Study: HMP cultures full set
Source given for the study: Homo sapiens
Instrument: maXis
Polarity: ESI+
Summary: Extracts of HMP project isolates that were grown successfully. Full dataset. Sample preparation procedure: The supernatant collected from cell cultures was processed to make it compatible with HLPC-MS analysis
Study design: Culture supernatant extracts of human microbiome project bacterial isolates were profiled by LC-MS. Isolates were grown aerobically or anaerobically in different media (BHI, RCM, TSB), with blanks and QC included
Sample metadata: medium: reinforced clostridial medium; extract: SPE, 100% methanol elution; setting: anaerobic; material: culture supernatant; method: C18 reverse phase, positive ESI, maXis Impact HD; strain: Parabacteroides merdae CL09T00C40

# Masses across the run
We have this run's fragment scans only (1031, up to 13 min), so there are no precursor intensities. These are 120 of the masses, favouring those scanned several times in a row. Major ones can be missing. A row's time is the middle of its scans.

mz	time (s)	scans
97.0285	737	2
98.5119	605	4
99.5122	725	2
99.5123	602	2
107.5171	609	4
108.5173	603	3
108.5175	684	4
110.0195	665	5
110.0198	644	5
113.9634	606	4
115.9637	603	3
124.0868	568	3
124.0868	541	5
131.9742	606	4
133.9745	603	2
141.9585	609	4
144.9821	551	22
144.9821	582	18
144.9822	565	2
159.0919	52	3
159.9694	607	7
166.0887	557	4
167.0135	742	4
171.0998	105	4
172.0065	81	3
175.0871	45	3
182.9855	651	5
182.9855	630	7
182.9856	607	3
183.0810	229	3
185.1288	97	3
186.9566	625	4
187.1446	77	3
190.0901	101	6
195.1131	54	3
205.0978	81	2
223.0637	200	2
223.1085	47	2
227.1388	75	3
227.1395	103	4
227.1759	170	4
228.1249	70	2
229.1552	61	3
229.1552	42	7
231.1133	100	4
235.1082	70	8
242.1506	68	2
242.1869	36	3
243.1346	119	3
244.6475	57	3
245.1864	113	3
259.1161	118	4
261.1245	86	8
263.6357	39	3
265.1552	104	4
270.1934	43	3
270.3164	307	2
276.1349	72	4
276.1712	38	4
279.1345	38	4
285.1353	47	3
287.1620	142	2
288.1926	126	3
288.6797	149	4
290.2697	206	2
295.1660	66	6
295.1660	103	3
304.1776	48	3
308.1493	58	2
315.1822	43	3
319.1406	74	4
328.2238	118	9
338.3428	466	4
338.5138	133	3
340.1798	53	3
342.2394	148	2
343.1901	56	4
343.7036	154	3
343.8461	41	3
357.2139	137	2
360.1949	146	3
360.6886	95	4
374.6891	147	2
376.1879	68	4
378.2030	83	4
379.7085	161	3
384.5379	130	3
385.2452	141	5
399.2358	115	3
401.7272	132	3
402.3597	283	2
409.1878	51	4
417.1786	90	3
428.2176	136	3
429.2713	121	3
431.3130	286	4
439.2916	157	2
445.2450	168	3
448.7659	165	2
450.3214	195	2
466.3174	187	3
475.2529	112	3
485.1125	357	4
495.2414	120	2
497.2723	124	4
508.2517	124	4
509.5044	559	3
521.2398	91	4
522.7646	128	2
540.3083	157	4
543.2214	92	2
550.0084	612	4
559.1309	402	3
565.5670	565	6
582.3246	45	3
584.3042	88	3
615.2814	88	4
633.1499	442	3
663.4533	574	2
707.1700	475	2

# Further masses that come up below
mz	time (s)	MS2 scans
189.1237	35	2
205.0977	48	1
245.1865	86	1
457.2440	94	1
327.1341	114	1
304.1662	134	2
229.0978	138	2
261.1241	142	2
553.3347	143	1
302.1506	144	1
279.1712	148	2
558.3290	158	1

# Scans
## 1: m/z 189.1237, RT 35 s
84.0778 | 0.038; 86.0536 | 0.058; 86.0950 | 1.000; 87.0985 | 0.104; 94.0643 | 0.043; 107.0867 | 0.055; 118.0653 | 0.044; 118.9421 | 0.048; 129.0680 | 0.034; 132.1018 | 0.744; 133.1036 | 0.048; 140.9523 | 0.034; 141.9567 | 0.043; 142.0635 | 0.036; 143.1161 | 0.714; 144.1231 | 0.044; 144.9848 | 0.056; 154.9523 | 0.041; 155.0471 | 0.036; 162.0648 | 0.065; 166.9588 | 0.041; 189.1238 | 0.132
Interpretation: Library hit: Gly-Leu; C8H16N2O3; [M+H]+; N(C(=O)CN)C(CC(C)C)C(=O)O. Stereochemistry is not determined. (Organic acids and derivatives / Carboxylic acids and derivatives).
Annotated peaks: 132.1018 C6H14NO2+ (C2H3NO lost); 189.1238 precursor

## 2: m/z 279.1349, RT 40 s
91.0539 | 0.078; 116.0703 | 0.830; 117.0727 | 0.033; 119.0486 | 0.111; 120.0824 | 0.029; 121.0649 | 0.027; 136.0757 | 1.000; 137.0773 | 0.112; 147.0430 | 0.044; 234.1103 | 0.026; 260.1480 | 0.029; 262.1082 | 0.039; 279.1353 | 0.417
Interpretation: Level 2: tyrosyl-proline | C14H18N2O4 | [M+H]+ | NC(Cc1ccc(O)cc1)C(=O)N1CCCC1C(=O)O. Compound class: Carboxylic acids and derivatives.
Annotated peaks: 91.0539 C7H7+ benzyl/tropylium; 116.0703 C5H10NO2+ from *N1CCCC1C(=O)O; 119.0486 C8H7O+ (C6H12N2O3 lost); 121.0649 C8H9O+ (C6H10N2O3 lost); 136.0757 C8H10NO+ tyrosine immonium; 147.0430 C9H7O2+ (C5H12N2O2 lost); 262.1082 C14H16NO4+ (NH3 lost); 279.1353 precursor

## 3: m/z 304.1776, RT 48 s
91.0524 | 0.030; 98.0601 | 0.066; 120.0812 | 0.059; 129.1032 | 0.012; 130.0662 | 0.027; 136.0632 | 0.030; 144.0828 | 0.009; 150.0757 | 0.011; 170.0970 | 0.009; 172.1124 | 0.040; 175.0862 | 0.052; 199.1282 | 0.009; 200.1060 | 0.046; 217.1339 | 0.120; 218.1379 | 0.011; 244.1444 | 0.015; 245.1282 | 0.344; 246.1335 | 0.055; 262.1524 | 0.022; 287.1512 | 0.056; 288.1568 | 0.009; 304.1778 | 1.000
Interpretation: Likely N=C(N)NCCCC1NC(=O)C(Cc2ccccc2)NC1=O or a close isomer (C15H21N5O2, [M+H]+). Class: Carboxylic acids and derivatives.
Annotated peaks: 98.0601 C5H8NO+; 120.0812 C8H10N+ (C7H12N4O2 lost); 130.0662 C9H8N+ (C6H14N4O2 lost); 172.1124 C12H14N+ (C3H8N4O2 lost); 175.0862 C10H11N2O+ (C5H11N3O lost); 200.1060 C13H14NO+ (C2H8N4O lost); 217.1339 C13H17N2O+ (C2H5N3O lost); 244.1444 C14H18N3O+ (CH4N2O lost); 245.1282 C14H17N2O2+ (CH5N3 lost); 287.1512 C15H19N4O2+ (NH3 lost); 304.1778 precursor

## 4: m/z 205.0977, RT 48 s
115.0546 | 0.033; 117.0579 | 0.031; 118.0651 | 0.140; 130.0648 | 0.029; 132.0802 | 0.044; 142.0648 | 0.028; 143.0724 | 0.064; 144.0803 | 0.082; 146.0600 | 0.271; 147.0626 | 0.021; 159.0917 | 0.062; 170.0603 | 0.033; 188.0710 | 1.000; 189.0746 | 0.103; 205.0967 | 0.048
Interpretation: Putatively Tryptophan (C11H12N2O2, [M+H]+): c1(CC(N)C(=O)O)c[nH]c2ccccc12 Ambiguous: O=C(O)CNCc1c[nH]c2ccccc12 fits too. (Organoheterocyclic compounds > Indoles and derivatives).
Annotated peaks: 115.0546 C9H7+ (C2H6N2O2 lost); 118.0651 C8H8N+ (C3H5NO2 lost); 130.0648 C9H8N+ (C2H5NO2 lost); 132.0802 C9H10N+ (C2H3NO2 lost); 142.0648 C10H8N+ (CH5NO2 lost); 144.0803 C10H10N+ (CH3NO2 lost); 146.0600 C9H8NO+ (C2H5NO lost); 159.0917 C10H11N2+ (CH2O2 lost); 170.0603 C11H8NO+ (H2O + NH3 lost); 188.0710 C11H10NO2+ (NH3 lost); 205.0967 precursor

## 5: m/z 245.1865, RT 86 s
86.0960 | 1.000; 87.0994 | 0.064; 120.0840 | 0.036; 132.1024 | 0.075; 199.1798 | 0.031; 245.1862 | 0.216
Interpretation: Likely H-Ile-Leu-OH, CCC(C)C(N)C(=O)NC(CC(C)C)C(=O)O or a close isomer (C12H24N2O3, [M+H]+). Class: Carboxylic acids and derivatives.
Annotated peaks: 86.0960 C5H12N+ (C7H13NO3 lost); 132.1024 C6H14NO2+ (C6H11NO lost); 245.1862 precursor

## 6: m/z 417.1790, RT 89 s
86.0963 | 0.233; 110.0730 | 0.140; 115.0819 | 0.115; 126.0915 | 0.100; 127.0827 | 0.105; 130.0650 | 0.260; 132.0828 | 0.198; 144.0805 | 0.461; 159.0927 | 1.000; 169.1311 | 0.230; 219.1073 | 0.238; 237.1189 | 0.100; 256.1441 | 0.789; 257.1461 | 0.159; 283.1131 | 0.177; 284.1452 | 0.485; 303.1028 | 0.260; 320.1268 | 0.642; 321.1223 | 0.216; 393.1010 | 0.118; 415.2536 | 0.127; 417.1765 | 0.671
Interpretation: Likely O=C(O)CC(NC(=O)C(Cc1c[nH]c2ccccc12)NC(=O)C1CCCN1)C(=O)O or a close isomer (C20H24N4O6, [M+H]+).
Annotated peaks: 86.0963 C5H12N+; 126.0915 C7H12NO+; 130.0650 C9H8N+; 144.0805 C10H10N+; 159.0927 C10H11N2+; 219.1073 C7H15N4O4+ (C13H10O2 lost); 237.1189 C7H17N4O5+ (C13H8O lost); 256.1441 C15H18N3O+ (C5H7NO5 lost); 321.1223 C19H17N2O3+; 417.1765 precursor

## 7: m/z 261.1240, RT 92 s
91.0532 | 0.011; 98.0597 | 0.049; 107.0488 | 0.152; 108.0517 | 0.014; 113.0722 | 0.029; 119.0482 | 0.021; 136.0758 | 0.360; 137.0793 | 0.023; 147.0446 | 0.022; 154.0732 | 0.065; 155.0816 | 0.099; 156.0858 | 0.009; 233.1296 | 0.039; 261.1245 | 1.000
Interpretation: Formula C14H16N2O3, ion [M+H]+. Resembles cyclo(tyrosyl-prolyl) (O=C1C(Cc2ccc(O)cc2)N=C(O)C2CCCN12) but not peak for peak; possibly an isomer. Class: Organic acids and derivatives / Carboxylic acids and derivatives.
Annotated peaks: 91.0532 C7H7+ (C7H10N2O3 lost); 98.0597 C5H8NO+ (C9H9NO2 lost); 107.0488 C7H7O+ (C7H10N2O2 lost); 119.0482 C8H7O+ (C6H10N2O2 lost); 136.0758 C8H10NO+ (C6H7NO2 lost); 147.0446 C9H7O2+ (C5H10N2O lost); 154.0732 C7H10N2O2+•; 155.0816 C7H11N2O2+ (C7H6O lost); 233.1296 C13H17N2O2+ (CO lost); 261.1245 precursor

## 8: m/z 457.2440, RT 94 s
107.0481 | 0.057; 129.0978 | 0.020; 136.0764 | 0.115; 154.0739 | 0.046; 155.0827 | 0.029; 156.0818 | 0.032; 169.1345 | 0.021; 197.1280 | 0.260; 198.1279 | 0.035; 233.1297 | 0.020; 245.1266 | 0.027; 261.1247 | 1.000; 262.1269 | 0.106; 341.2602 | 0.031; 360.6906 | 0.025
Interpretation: Tentatively Mabetailiamide, CC(C)C1NC(=O)C2CCCN2C(=O)C(Cc2ccc(O)cc2)NC(=O)C2CCCN2C1=O or a related isomer (C24H32N4O5, [M+H]+). Class: Carboxylic acids and derivatives.
Annotated peaks: 136.0764 C8H10NO+; 197.1280 C10H17N2O2+; 261.1247 C14H17N2O3+ (C10H16N2O2 lost)

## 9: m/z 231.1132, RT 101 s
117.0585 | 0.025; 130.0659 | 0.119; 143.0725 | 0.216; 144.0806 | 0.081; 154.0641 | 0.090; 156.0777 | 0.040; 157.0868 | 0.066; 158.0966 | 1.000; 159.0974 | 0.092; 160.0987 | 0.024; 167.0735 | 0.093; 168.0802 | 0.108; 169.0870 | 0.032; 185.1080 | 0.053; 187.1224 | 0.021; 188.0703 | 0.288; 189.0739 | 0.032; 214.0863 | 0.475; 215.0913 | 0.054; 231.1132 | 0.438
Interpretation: C13H14N2O2, seen as [M+H]+. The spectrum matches Tetrahydroharman-3-carboxylic acid, O=C(O)C1Cc2c([nH]c3ccccc23)C(C)N1 (MSI level 2). Regioisomers cannot be ruled out by MS2. Belongs to Alkaloids and derivatives / Harmala alkaloids.
Annotated peaks: 130.0659 C9H8N+ indolylmethyl (quinolinium); 143.0725 C10H9N+•; 144.0806 C10H10N+ (C3H5NO2 lost); 154.0641 C11H8N+ (C2H7NO2 lost); 158.0966 C11H12N+ (C2H3NO2 lost); 168.0802 C12H10N+ (CH5NO2 lost); 185.1080 C12H13N2+ (CH2O2 lost); 187.1224 C12H15N2+ (CO2 lost); 188.0703 C11H10NO2+ (C2H5N lost); 214.0863 C13H12NO2+ (NH3 lost); 231.1132 precursor

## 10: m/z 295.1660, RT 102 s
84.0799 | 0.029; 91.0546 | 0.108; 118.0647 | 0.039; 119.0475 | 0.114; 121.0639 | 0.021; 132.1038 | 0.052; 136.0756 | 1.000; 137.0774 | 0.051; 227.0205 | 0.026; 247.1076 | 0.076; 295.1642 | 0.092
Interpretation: [M+H]+ of C15H22N2O4: H-Tyr-Leu-OH, CC(C)CC(NC(=O)C(N)Cc1ccc(O)cc1)C(=O)O, or an isomer much like it. Class: Carboxylic acids and derivatives.
Annotated peaks: 91.0546 C7H7+; 136.0756 C8H10NO+ (C7H13NO3 lost); 247.1076 C13H15N2O3+; 295.1642 precursor
Chance of each structure for C15H22N2O4 [M+H]+: H-Tyr-Leu-OH, CC(C)CC(NC(=O)C(N)Cc1ccc(O)cc1)C(=O)O 0.39; H-Tyr-Ile-OH, CCC(C)C(NC(=O)C(N)Cc1ccc(O)cc1)C(=O)O 0.09; something else 0.52

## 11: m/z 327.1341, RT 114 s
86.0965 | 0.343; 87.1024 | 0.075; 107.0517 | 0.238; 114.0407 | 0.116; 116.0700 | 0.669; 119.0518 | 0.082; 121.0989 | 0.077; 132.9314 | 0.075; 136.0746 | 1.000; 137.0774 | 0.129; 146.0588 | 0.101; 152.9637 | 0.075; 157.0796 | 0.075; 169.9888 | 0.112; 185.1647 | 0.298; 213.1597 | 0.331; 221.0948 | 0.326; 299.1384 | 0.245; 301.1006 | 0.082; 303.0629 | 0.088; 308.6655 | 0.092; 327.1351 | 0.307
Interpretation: Likely O=C1NC(Cc2ccc(O)cc2)C(=O)NC1Cc1ccc(O)cc1 or a close isomer (C18H18N2O4, [M+H]+). Class: Carboxylic acids and derivatives.
Annotated peaks: 86.0965 C5H12N+; 116.0700 C5H10NO2+; 136.0746 C8H10NO+ (C10H9NO3 lost); 146.0588 C9H8NO+ (C9H11NO3 lost); 221.0948 C16H13O+ (C2H6N2O3 lost); 299.1384 C17H19N2O3+ (CO lost); 327.1351 precursor

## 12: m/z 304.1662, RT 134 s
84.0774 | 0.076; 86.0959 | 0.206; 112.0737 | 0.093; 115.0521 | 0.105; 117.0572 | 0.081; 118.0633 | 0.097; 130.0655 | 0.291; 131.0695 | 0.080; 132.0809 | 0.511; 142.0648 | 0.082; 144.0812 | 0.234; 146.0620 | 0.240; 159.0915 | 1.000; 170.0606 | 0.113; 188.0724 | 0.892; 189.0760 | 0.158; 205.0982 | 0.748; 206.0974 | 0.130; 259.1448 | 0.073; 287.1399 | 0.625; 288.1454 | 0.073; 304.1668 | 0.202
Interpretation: Tentatively tryptophylvaline, CC(C)C(NC(=O)C(N)Cc1c[nH]c2ccccc12)C(=O)O or a related isomer (C16H21N3O3, [M+H]+). Class: Carboxylic acids and derivatives.
Annotated peaks: 86.0959 C5H12N+; 130.0655 C9H8N+ (C7H14N2O3 lost); 132.0809 C9H10N+ (C7H12N2O3 lost); 142.0648 C10H8N+ (C6H14N2O3 lost); 144.0812 C10H10N+ (C6H12N2O3 lost); 159.0915 C10H11N2+ (C6H11NO3 lost); 170.0606 C11H8NO+ (C5H14N2O2 lost); 205.0982 C11H13N2O2+ (C5H9NO lost); 206.0974 C15H12N+; 259.1448 C15H19N2O2+ (CH3NO lost); 287.1399 C16H19N2O3+ (NH3 lost); 304.1668 precursor

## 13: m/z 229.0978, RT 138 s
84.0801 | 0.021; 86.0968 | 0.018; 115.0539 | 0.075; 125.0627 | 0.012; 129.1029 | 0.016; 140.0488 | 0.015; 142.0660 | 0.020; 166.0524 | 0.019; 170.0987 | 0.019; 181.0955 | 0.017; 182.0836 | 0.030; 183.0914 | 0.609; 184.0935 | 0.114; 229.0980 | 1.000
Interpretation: Likely CC1=NC(C(=O)O)Cc2c1[nH]c1ccccc21 (C13H12N2O2, [M+H]+).
Annotated peaks: 115.0539 C9H7+ (C4H6N2O2 lost); 183.0914 C12H11N2+ (CH2O2 lost); 229.0980 precursor
Chance of each structure for C13H12N2O2 [M+H]+: CC1=NC(C(=O)O)Cc2c1[nH]c1ccccc21 0.70; something else 0.30

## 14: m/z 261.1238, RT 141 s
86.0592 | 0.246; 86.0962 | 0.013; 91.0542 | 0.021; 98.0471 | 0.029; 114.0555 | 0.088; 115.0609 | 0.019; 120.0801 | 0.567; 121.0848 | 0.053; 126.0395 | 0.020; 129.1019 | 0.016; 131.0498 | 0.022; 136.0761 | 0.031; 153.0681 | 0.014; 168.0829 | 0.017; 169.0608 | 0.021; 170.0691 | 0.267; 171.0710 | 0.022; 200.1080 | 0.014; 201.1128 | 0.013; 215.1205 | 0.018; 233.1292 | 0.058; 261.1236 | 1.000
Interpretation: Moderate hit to cyclo(Phe-4-Hyp), O=C1NC(Cc2ccccc2)C(=O)N2CC(O)CC12; C14H16N2O3 as [M+H]+. The formula is firmer than the structure. Compound class: Carboxylic acids and derivatives.
Annotated peaks: 114.0555 C5H8NO2+ (C9H9NO lost); 120.0801 C8H10N+ (C6H7NO3 lost); 131.0498 C9H7O+ (C5H10N2O2 lost); 170.0691 C7H10N2O3+•; 233.1292 C13H17N2O2+ (CO lost); 261.1236 precursor

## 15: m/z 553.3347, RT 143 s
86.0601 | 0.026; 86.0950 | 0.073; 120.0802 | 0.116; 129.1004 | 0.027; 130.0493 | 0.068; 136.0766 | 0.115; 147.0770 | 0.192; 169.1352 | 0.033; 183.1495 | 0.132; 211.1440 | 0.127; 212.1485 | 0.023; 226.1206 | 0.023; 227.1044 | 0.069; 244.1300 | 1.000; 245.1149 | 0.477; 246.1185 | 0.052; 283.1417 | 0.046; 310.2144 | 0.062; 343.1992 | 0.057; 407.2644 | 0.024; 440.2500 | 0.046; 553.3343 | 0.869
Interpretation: Tentatively CC(C)CC(N)C(=O)N1CCCC1C(=O)NC(C(=O)N1CCCC1C(=O)NC(CCC(N)=O)C(=O)O)C(C)C or a related isomer (C26H44N6O7, [M+H]+).
Annotated peaks: 120.0802 C8H10N+; 130.0493 C5H8NO3+; 136.0766 C8H10NO+; 147.0770 C5H11N2O3+; 183.1495 C10H19N2O+; 211.1440 C11H19N2O2+; 227.1044 C11H11N6+; 244.1300 C10H18N3O4+; 440.2500 C20H34N5O6+ (C6H11NO lost); 553.3343 precursor

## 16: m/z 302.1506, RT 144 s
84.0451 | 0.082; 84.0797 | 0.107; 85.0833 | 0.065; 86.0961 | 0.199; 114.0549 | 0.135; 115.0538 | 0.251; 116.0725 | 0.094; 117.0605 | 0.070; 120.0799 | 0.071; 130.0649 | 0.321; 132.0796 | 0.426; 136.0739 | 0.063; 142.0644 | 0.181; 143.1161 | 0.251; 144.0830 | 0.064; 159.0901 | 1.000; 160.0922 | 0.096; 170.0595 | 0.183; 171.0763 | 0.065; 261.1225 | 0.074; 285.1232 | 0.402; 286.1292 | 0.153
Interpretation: [M+H]+ of C16H19N3O3: trp-pro, NC(Cc1c[nH]c2ccccc12)C(=O)N1CCCC1C(=O)O, or an isomer much like it. Class: Carboxylic acids and derivatives.
Annotated peaks: 84.0451 C4H6NO+; 84.0797 C5H10N+; 86.0961 C5H12N+; 114.0549 C5H8NO2+ (C11H12N2O lost); 115.0538 C9H7+ (C7H13N3O3 lost); 120.0799 C8H10N+ (C8H10N2O3 lost); 130.0649 C9H8N+ (C7H12N2O3 lost); 132.0796 C9H10N+ (C7H10N2O3 lost); 142.0644 C10H8N+ (C6H12N2O3 lost); 170.0595 C11H8NO+ (C5H12N2O2 lost); 171.0763 C7H11N2O3+ (C9H9N lost); 261.1225 C14H17N2O3+ (C2H3N lost); 285.1232 C16H17N2O3+ (NH3 lost)

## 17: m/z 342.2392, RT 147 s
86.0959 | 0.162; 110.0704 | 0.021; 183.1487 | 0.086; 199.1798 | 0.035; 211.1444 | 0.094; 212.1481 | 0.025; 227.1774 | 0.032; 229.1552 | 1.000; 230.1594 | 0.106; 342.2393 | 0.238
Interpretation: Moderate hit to diprotin A, CCC(C)C(N)C(=O)N1CCCC1C(=O)NC(C(=O)O)C(C)CC; C17H31N3O4 as [M+H]+. The formula is firmer than the structure. (Organic acids and derivatives > Carboxylic acids and derivatives).
Annotated peaks: 86.0959 C5H12N+; 183.1487 C10H19N2O+ (C7H13NO3 lost); 211.1444 C11H19N2O2+ (C6H13NO2 lost); 229.1552 C11H21N2O3+ (C6H11NO lost); 342.2393 precursor

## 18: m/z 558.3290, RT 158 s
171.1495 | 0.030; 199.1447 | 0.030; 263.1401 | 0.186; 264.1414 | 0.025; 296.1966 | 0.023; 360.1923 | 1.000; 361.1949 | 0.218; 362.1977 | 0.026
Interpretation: Likely CC(C)C(N)C(=O)NC(C(=O)N1CCCC1C(=O)N1CCCC1C(=O)NC(Cc1ccccc1)C(=O)O)C(C)C or a close isomer (C29H43N5O6, [M+H]+). Class: Polypeptides.
Annotated peaks: 263.1401 C14H19N2O3+; 360.1923 C19H26N3O4+ (C10H18N2O2 lost)

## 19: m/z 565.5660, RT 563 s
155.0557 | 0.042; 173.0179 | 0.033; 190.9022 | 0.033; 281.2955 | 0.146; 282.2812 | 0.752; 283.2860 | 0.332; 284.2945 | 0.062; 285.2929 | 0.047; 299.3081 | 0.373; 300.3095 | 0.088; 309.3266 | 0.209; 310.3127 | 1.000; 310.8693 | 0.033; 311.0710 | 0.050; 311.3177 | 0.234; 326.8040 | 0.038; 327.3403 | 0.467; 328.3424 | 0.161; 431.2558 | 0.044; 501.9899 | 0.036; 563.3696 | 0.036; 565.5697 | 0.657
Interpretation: Likely N-[2-(hexadecanoylamino)ethyl]octadecanamide, CCCCCCCCCCCCCCCCCC(=O)NCCNC(=O)CCCCCCCCCCCCCCC or a close isomer (C36H72N2O2, [M+H]+). Class: Fatty Acyls. This scan alone may not settle the call.
Annotated peaks: 281.2955 C18H37N2+; 284.2945 C18H38NO+; 309.3266 C20H41N2+; 310.3127 C20H40NO+; 565.5697 precursor

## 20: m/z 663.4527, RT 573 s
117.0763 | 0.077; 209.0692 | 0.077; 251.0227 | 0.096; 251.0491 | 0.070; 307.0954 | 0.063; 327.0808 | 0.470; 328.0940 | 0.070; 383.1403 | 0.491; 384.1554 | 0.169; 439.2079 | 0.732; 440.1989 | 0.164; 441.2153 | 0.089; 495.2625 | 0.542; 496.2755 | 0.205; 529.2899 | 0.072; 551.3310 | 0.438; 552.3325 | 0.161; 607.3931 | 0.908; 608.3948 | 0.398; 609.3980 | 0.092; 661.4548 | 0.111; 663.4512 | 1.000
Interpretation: Likely Tris(2,4-di-tert-butylphenyl)phosphate, CC(C)(C)c1ccc(OP(=O)(Oc2ccc(C(C)(C)C)cc2C(C)(C)C)Oc2ccc(C(C)(C)C)cc2C(C)(C)C)c(C(C)(C)C)c1 (C42H63O4P, [M+H]+). Class: Organic phosphoric acids and derivatives.
Annotated peaks: 383.1403 C22H24O4P+; 495.2625 C30H40O4P+ (C12H24 lost); 496.2755 C30H41O4P+•; 551.3310 C34H48O4P+ (C8H16 lost); 607.3931 C38H56O4P+ (C4H8 lost); 663.4512 precursor
Chance of each structure for C42H63O4P [M+H]+: Tris(2,4-di-tert-butylphenyl)phosphate, CC(C)(C)c1ccc(OP(=O)(Oc2ccc(C(C)(C)C)cc2C(C)(C)C)Oc2ccc(C(C)(C)C)cc2C(C)(C)C)c(C(C)(C)C)c1 0.79; something else 0.21

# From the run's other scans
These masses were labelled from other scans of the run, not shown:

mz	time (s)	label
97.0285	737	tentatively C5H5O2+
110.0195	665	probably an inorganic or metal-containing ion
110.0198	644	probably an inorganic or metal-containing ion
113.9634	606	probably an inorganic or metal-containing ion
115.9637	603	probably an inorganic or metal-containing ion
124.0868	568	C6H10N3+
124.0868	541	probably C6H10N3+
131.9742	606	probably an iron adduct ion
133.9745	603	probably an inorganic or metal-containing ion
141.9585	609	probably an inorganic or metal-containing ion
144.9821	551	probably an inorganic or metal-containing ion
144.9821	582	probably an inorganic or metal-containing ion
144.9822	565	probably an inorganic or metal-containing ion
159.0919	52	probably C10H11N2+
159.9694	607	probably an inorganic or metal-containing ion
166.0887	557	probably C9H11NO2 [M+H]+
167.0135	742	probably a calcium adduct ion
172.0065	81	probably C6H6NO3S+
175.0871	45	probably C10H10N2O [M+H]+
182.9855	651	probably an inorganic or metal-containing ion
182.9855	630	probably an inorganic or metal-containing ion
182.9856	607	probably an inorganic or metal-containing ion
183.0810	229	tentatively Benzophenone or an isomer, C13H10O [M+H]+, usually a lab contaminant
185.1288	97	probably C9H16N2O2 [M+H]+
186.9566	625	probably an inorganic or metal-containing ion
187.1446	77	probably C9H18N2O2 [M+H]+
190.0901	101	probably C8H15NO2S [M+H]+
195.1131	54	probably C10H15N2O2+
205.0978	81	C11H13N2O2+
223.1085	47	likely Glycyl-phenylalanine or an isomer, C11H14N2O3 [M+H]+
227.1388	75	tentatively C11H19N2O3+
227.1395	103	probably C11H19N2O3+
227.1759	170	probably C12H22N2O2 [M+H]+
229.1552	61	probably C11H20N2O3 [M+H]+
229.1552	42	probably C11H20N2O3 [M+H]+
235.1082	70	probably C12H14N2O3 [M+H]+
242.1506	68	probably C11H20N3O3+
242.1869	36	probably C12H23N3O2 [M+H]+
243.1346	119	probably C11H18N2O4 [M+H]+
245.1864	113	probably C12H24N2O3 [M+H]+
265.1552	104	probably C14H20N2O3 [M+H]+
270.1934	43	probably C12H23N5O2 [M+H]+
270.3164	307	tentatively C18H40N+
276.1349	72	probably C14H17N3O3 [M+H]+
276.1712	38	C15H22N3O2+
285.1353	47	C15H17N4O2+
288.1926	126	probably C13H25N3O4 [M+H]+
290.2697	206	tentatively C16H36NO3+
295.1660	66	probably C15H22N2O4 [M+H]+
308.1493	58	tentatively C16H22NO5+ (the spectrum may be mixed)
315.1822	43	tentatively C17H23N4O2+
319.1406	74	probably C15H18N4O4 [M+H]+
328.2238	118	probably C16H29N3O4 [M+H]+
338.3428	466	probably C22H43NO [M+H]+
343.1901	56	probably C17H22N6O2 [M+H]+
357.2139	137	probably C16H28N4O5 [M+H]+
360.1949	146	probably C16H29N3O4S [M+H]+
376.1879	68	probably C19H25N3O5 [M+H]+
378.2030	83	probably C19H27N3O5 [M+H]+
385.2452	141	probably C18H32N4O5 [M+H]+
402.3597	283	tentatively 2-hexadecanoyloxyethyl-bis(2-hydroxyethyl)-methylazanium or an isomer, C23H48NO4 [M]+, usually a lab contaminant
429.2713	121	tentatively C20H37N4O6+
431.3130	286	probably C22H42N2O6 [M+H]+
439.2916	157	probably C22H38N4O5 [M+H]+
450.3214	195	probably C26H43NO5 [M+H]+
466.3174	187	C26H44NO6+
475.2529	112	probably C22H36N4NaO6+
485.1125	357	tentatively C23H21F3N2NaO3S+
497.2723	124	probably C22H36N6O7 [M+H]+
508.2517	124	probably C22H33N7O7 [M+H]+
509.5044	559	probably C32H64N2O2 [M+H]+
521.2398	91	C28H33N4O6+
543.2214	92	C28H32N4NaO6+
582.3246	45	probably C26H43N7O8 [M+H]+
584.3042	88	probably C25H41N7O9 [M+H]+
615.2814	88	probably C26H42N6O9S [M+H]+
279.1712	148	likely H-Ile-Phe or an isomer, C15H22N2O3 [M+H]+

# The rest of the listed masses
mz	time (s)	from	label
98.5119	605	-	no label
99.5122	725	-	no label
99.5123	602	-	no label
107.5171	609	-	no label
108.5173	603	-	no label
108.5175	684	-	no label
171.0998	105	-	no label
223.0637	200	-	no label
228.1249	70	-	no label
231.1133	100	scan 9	putatively Tetrahydroharman-3-carboxylic acid, C13H14N2O2 [M+H]+
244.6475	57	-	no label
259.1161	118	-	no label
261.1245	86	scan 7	tentatively cyclo(tyrosyl-prolyl) or an isomer, C14H16N2O3 [M+H]+
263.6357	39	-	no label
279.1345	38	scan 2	putatively tyrosyl-proline, C14H18N2O4 [M+H]+
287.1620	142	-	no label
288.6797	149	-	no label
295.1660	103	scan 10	H-Tyr-Leu-OH or an isomer, C15H22N2O4 [M+H]+
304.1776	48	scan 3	likely N=C(N)NCCCC1NC(=O)C(Cc2ccccc2)NC1=O or an isomer, C15H21N5O2 [M+H]+
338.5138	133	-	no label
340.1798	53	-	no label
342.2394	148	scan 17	tentatively diprotin A or an isomer, C17H31N3O4 [M+H]+
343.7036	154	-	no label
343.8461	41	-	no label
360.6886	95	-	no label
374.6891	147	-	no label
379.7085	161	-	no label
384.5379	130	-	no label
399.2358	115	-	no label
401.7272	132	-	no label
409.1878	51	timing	probably [2M+H]+ of the molecule that gives 205.0977 (putatively Tryptophan or an isomer)
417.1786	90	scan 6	likely O=C(O)CC(NC(=O)C(Cc1c[nH]c2ccccc12)NC(=O)C1CCCN1)C(=O)O or an isomer, C20H24N4O6 [M+H]+
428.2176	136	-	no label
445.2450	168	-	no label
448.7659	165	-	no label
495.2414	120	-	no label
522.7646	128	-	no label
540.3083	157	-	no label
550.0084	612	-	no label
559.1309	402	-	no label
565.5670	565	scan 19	likely N-[2-(hexadecanoylamino)ethyl]octadecanamide or an isomer, C36H72N2O2 [M+H]+, usually a lab contaminant
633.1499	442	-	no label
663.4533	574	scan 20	likely Tris(2,4-di-tert-butylphenyl)phosphate, C42H63O4P [M+H]+, usually a lab contaminant
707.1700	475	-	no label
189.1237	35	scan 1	putatively Gly-Leu or an isomer, C8H16N2O3 [M+H]+
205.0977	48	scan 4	putatively Tryptophan or an isomer, C11H12N2O2 [M+H]+
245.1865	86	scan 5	likely H-Ile-Leu-OH or an isomer, C12H24N2O3 [M+H]+
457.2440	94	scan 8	tentatively Mabetailiamide or an isomer, C24H32N4O5 [M+H]+
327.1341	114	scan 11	likely O=C1NC(Cc2ccc(O)cc2)C(=O)NC1Cc1ccc(O)cc1 or an isomer, C18H18N2O4 [M+H]+
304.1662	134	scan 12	tentatively tryptophylvaline or an isomer, C16H21N3O3 [M+H]+
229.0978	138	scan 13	likely CC1=NC(C(=O)O)Cc2c1[nH]c1ccccc21, C13H12N2O2 [M+H]+
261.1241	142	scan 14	tentatively cyclo(Phe-4-Hyp) or an isomer, C14H16N2O3 [M+H]+
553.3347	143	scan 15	tentatively CC(C)CC(N)C(=O)N1CCCC1C(=O)NC(C(=O)N1CCCC1C(=O)NC(CCC(N)=O)C(=O)O)C(C)C or an isomer, C26H44N6O7 [M+H]+
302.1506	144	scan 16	trp-pro or an isomer, C16H19N3O3 [M+H]+
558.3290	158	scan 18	likely CC(C)C(N)C(=O)NC(C(=O)N1CCCC1C(=O)N1CCCC1C(=O)NC(Cc1ccccc1)C(=O)O)C(C)C or an isomer, C29H43N5O6 [M+H]+

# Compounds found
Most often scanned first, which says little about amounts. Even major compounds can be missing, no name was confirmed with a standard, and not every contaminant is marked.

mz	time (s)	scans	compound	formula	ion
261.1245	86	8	tentatively cyclo(tyrosyl-prolyl) or an isomer	C14H16N2O3	[M+H]+
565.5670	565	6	likely N-[2-(hexadecanoylamino)ethyl]octadecanamide or an isomer, usually a lab contaminant	C36H72N2O2	[M+H]+
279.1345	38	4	putatively tyrosyl-proline	C14H18N2O4	[M+H]+
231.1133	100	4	putatively Tetrahydroharman-3-carboxylic acid	C13H14N2O2	[M+H]+
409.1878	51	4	putatively Tryptophan or an isomer	C11H12N2O2	probably [2M+H]+
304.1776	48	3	likely N=C(N)NCCCC1NC(=O)C(Cc2ccccc2)NC1=O or an isomer	C15H21N5O2	[M+H]+
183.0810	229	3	tentatively Benzophenone or an isomer, usually a lab contaminant	C13H10O	[M+H]+
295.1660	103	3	H-Tyr-Leu-OH or an isomer	C15H22N2O4	[M+H]+
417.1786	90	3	likely O=C(O)CC(NC(=O)C(Cc1c[nH]c2ccccc12)NC(=O)C1CCCN1)C(=O)O or an isomer	C20H24N4O6	[M+H]+
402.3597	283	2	tentatively 2-hexadecanoyloxyethyl-bis(2-hydroxyethyl)-methylazanium or an isomer, usually a lab contaminant	C23H48NO4	[M]+
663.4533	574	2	likely Tris(2,4-di-tert-butylphenyl)phosphate, usually a lab contaminant	C42H63O4P	[M+H]+
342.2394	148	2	tentatively diprotin A or an isomer	C17H31N3O4	[M+H]+
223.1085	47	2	likely Glycyl-phenylalanine or an isomer	C11H14N2O3	[M+H]+
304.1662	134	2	tentatively tryptophylvaline or an isomer	C16H21N3O3	[M+H]+
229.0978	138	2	likely CC1=NC(C(=O)O)Cc2c1[nH]c1ccccc21	C13H12N2O2	[M+H]+
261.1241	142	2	tentatively cyclo(Phe-4-Hyp) or an isomer	C14H16N2O3	[M+H]+
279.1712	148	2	likely H-Ile-Phe or an isomer	C15H22N2O3	[M+H]+
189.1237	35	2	putatively Gly-Leu or an isomer	C8H16N2O3	[M+H]+
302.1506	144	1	trp-pro or an isomer	C16H19N3O3	[M+H]+
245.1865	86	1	likely H-Ile-Leu-OH or an isomer	C12H24N2O3	[M+H]+
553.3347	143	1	tentatively CC(C)CC(N)C(=O)N1CCCC1C(=O)NC(C(=O)N1CCCC1C(=O)NC(CCC(N)=O)C(=O)O)C(C)C or an isomer	C26H44N6O7	[M+H]+
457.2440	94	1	tentatively Mabetailiamide or an isomer	C24H32N4O5	[M+H]+
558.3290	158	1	likely CC(C)C(N)C(=O)NC(C(=O)N1CCCC1C(=O)N1CCCC1C(=O)NC(Cc1ccccc1)C(=O)O)C(C)C or an isomer	C29H43N5O6	[M+H]+
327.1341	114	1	likely O=C1NC(Cc2ccc(O)cc2)C(=O)NC1Cc1ccc(O)cc1 or an isomer	C18H18N2O4	[M+H]+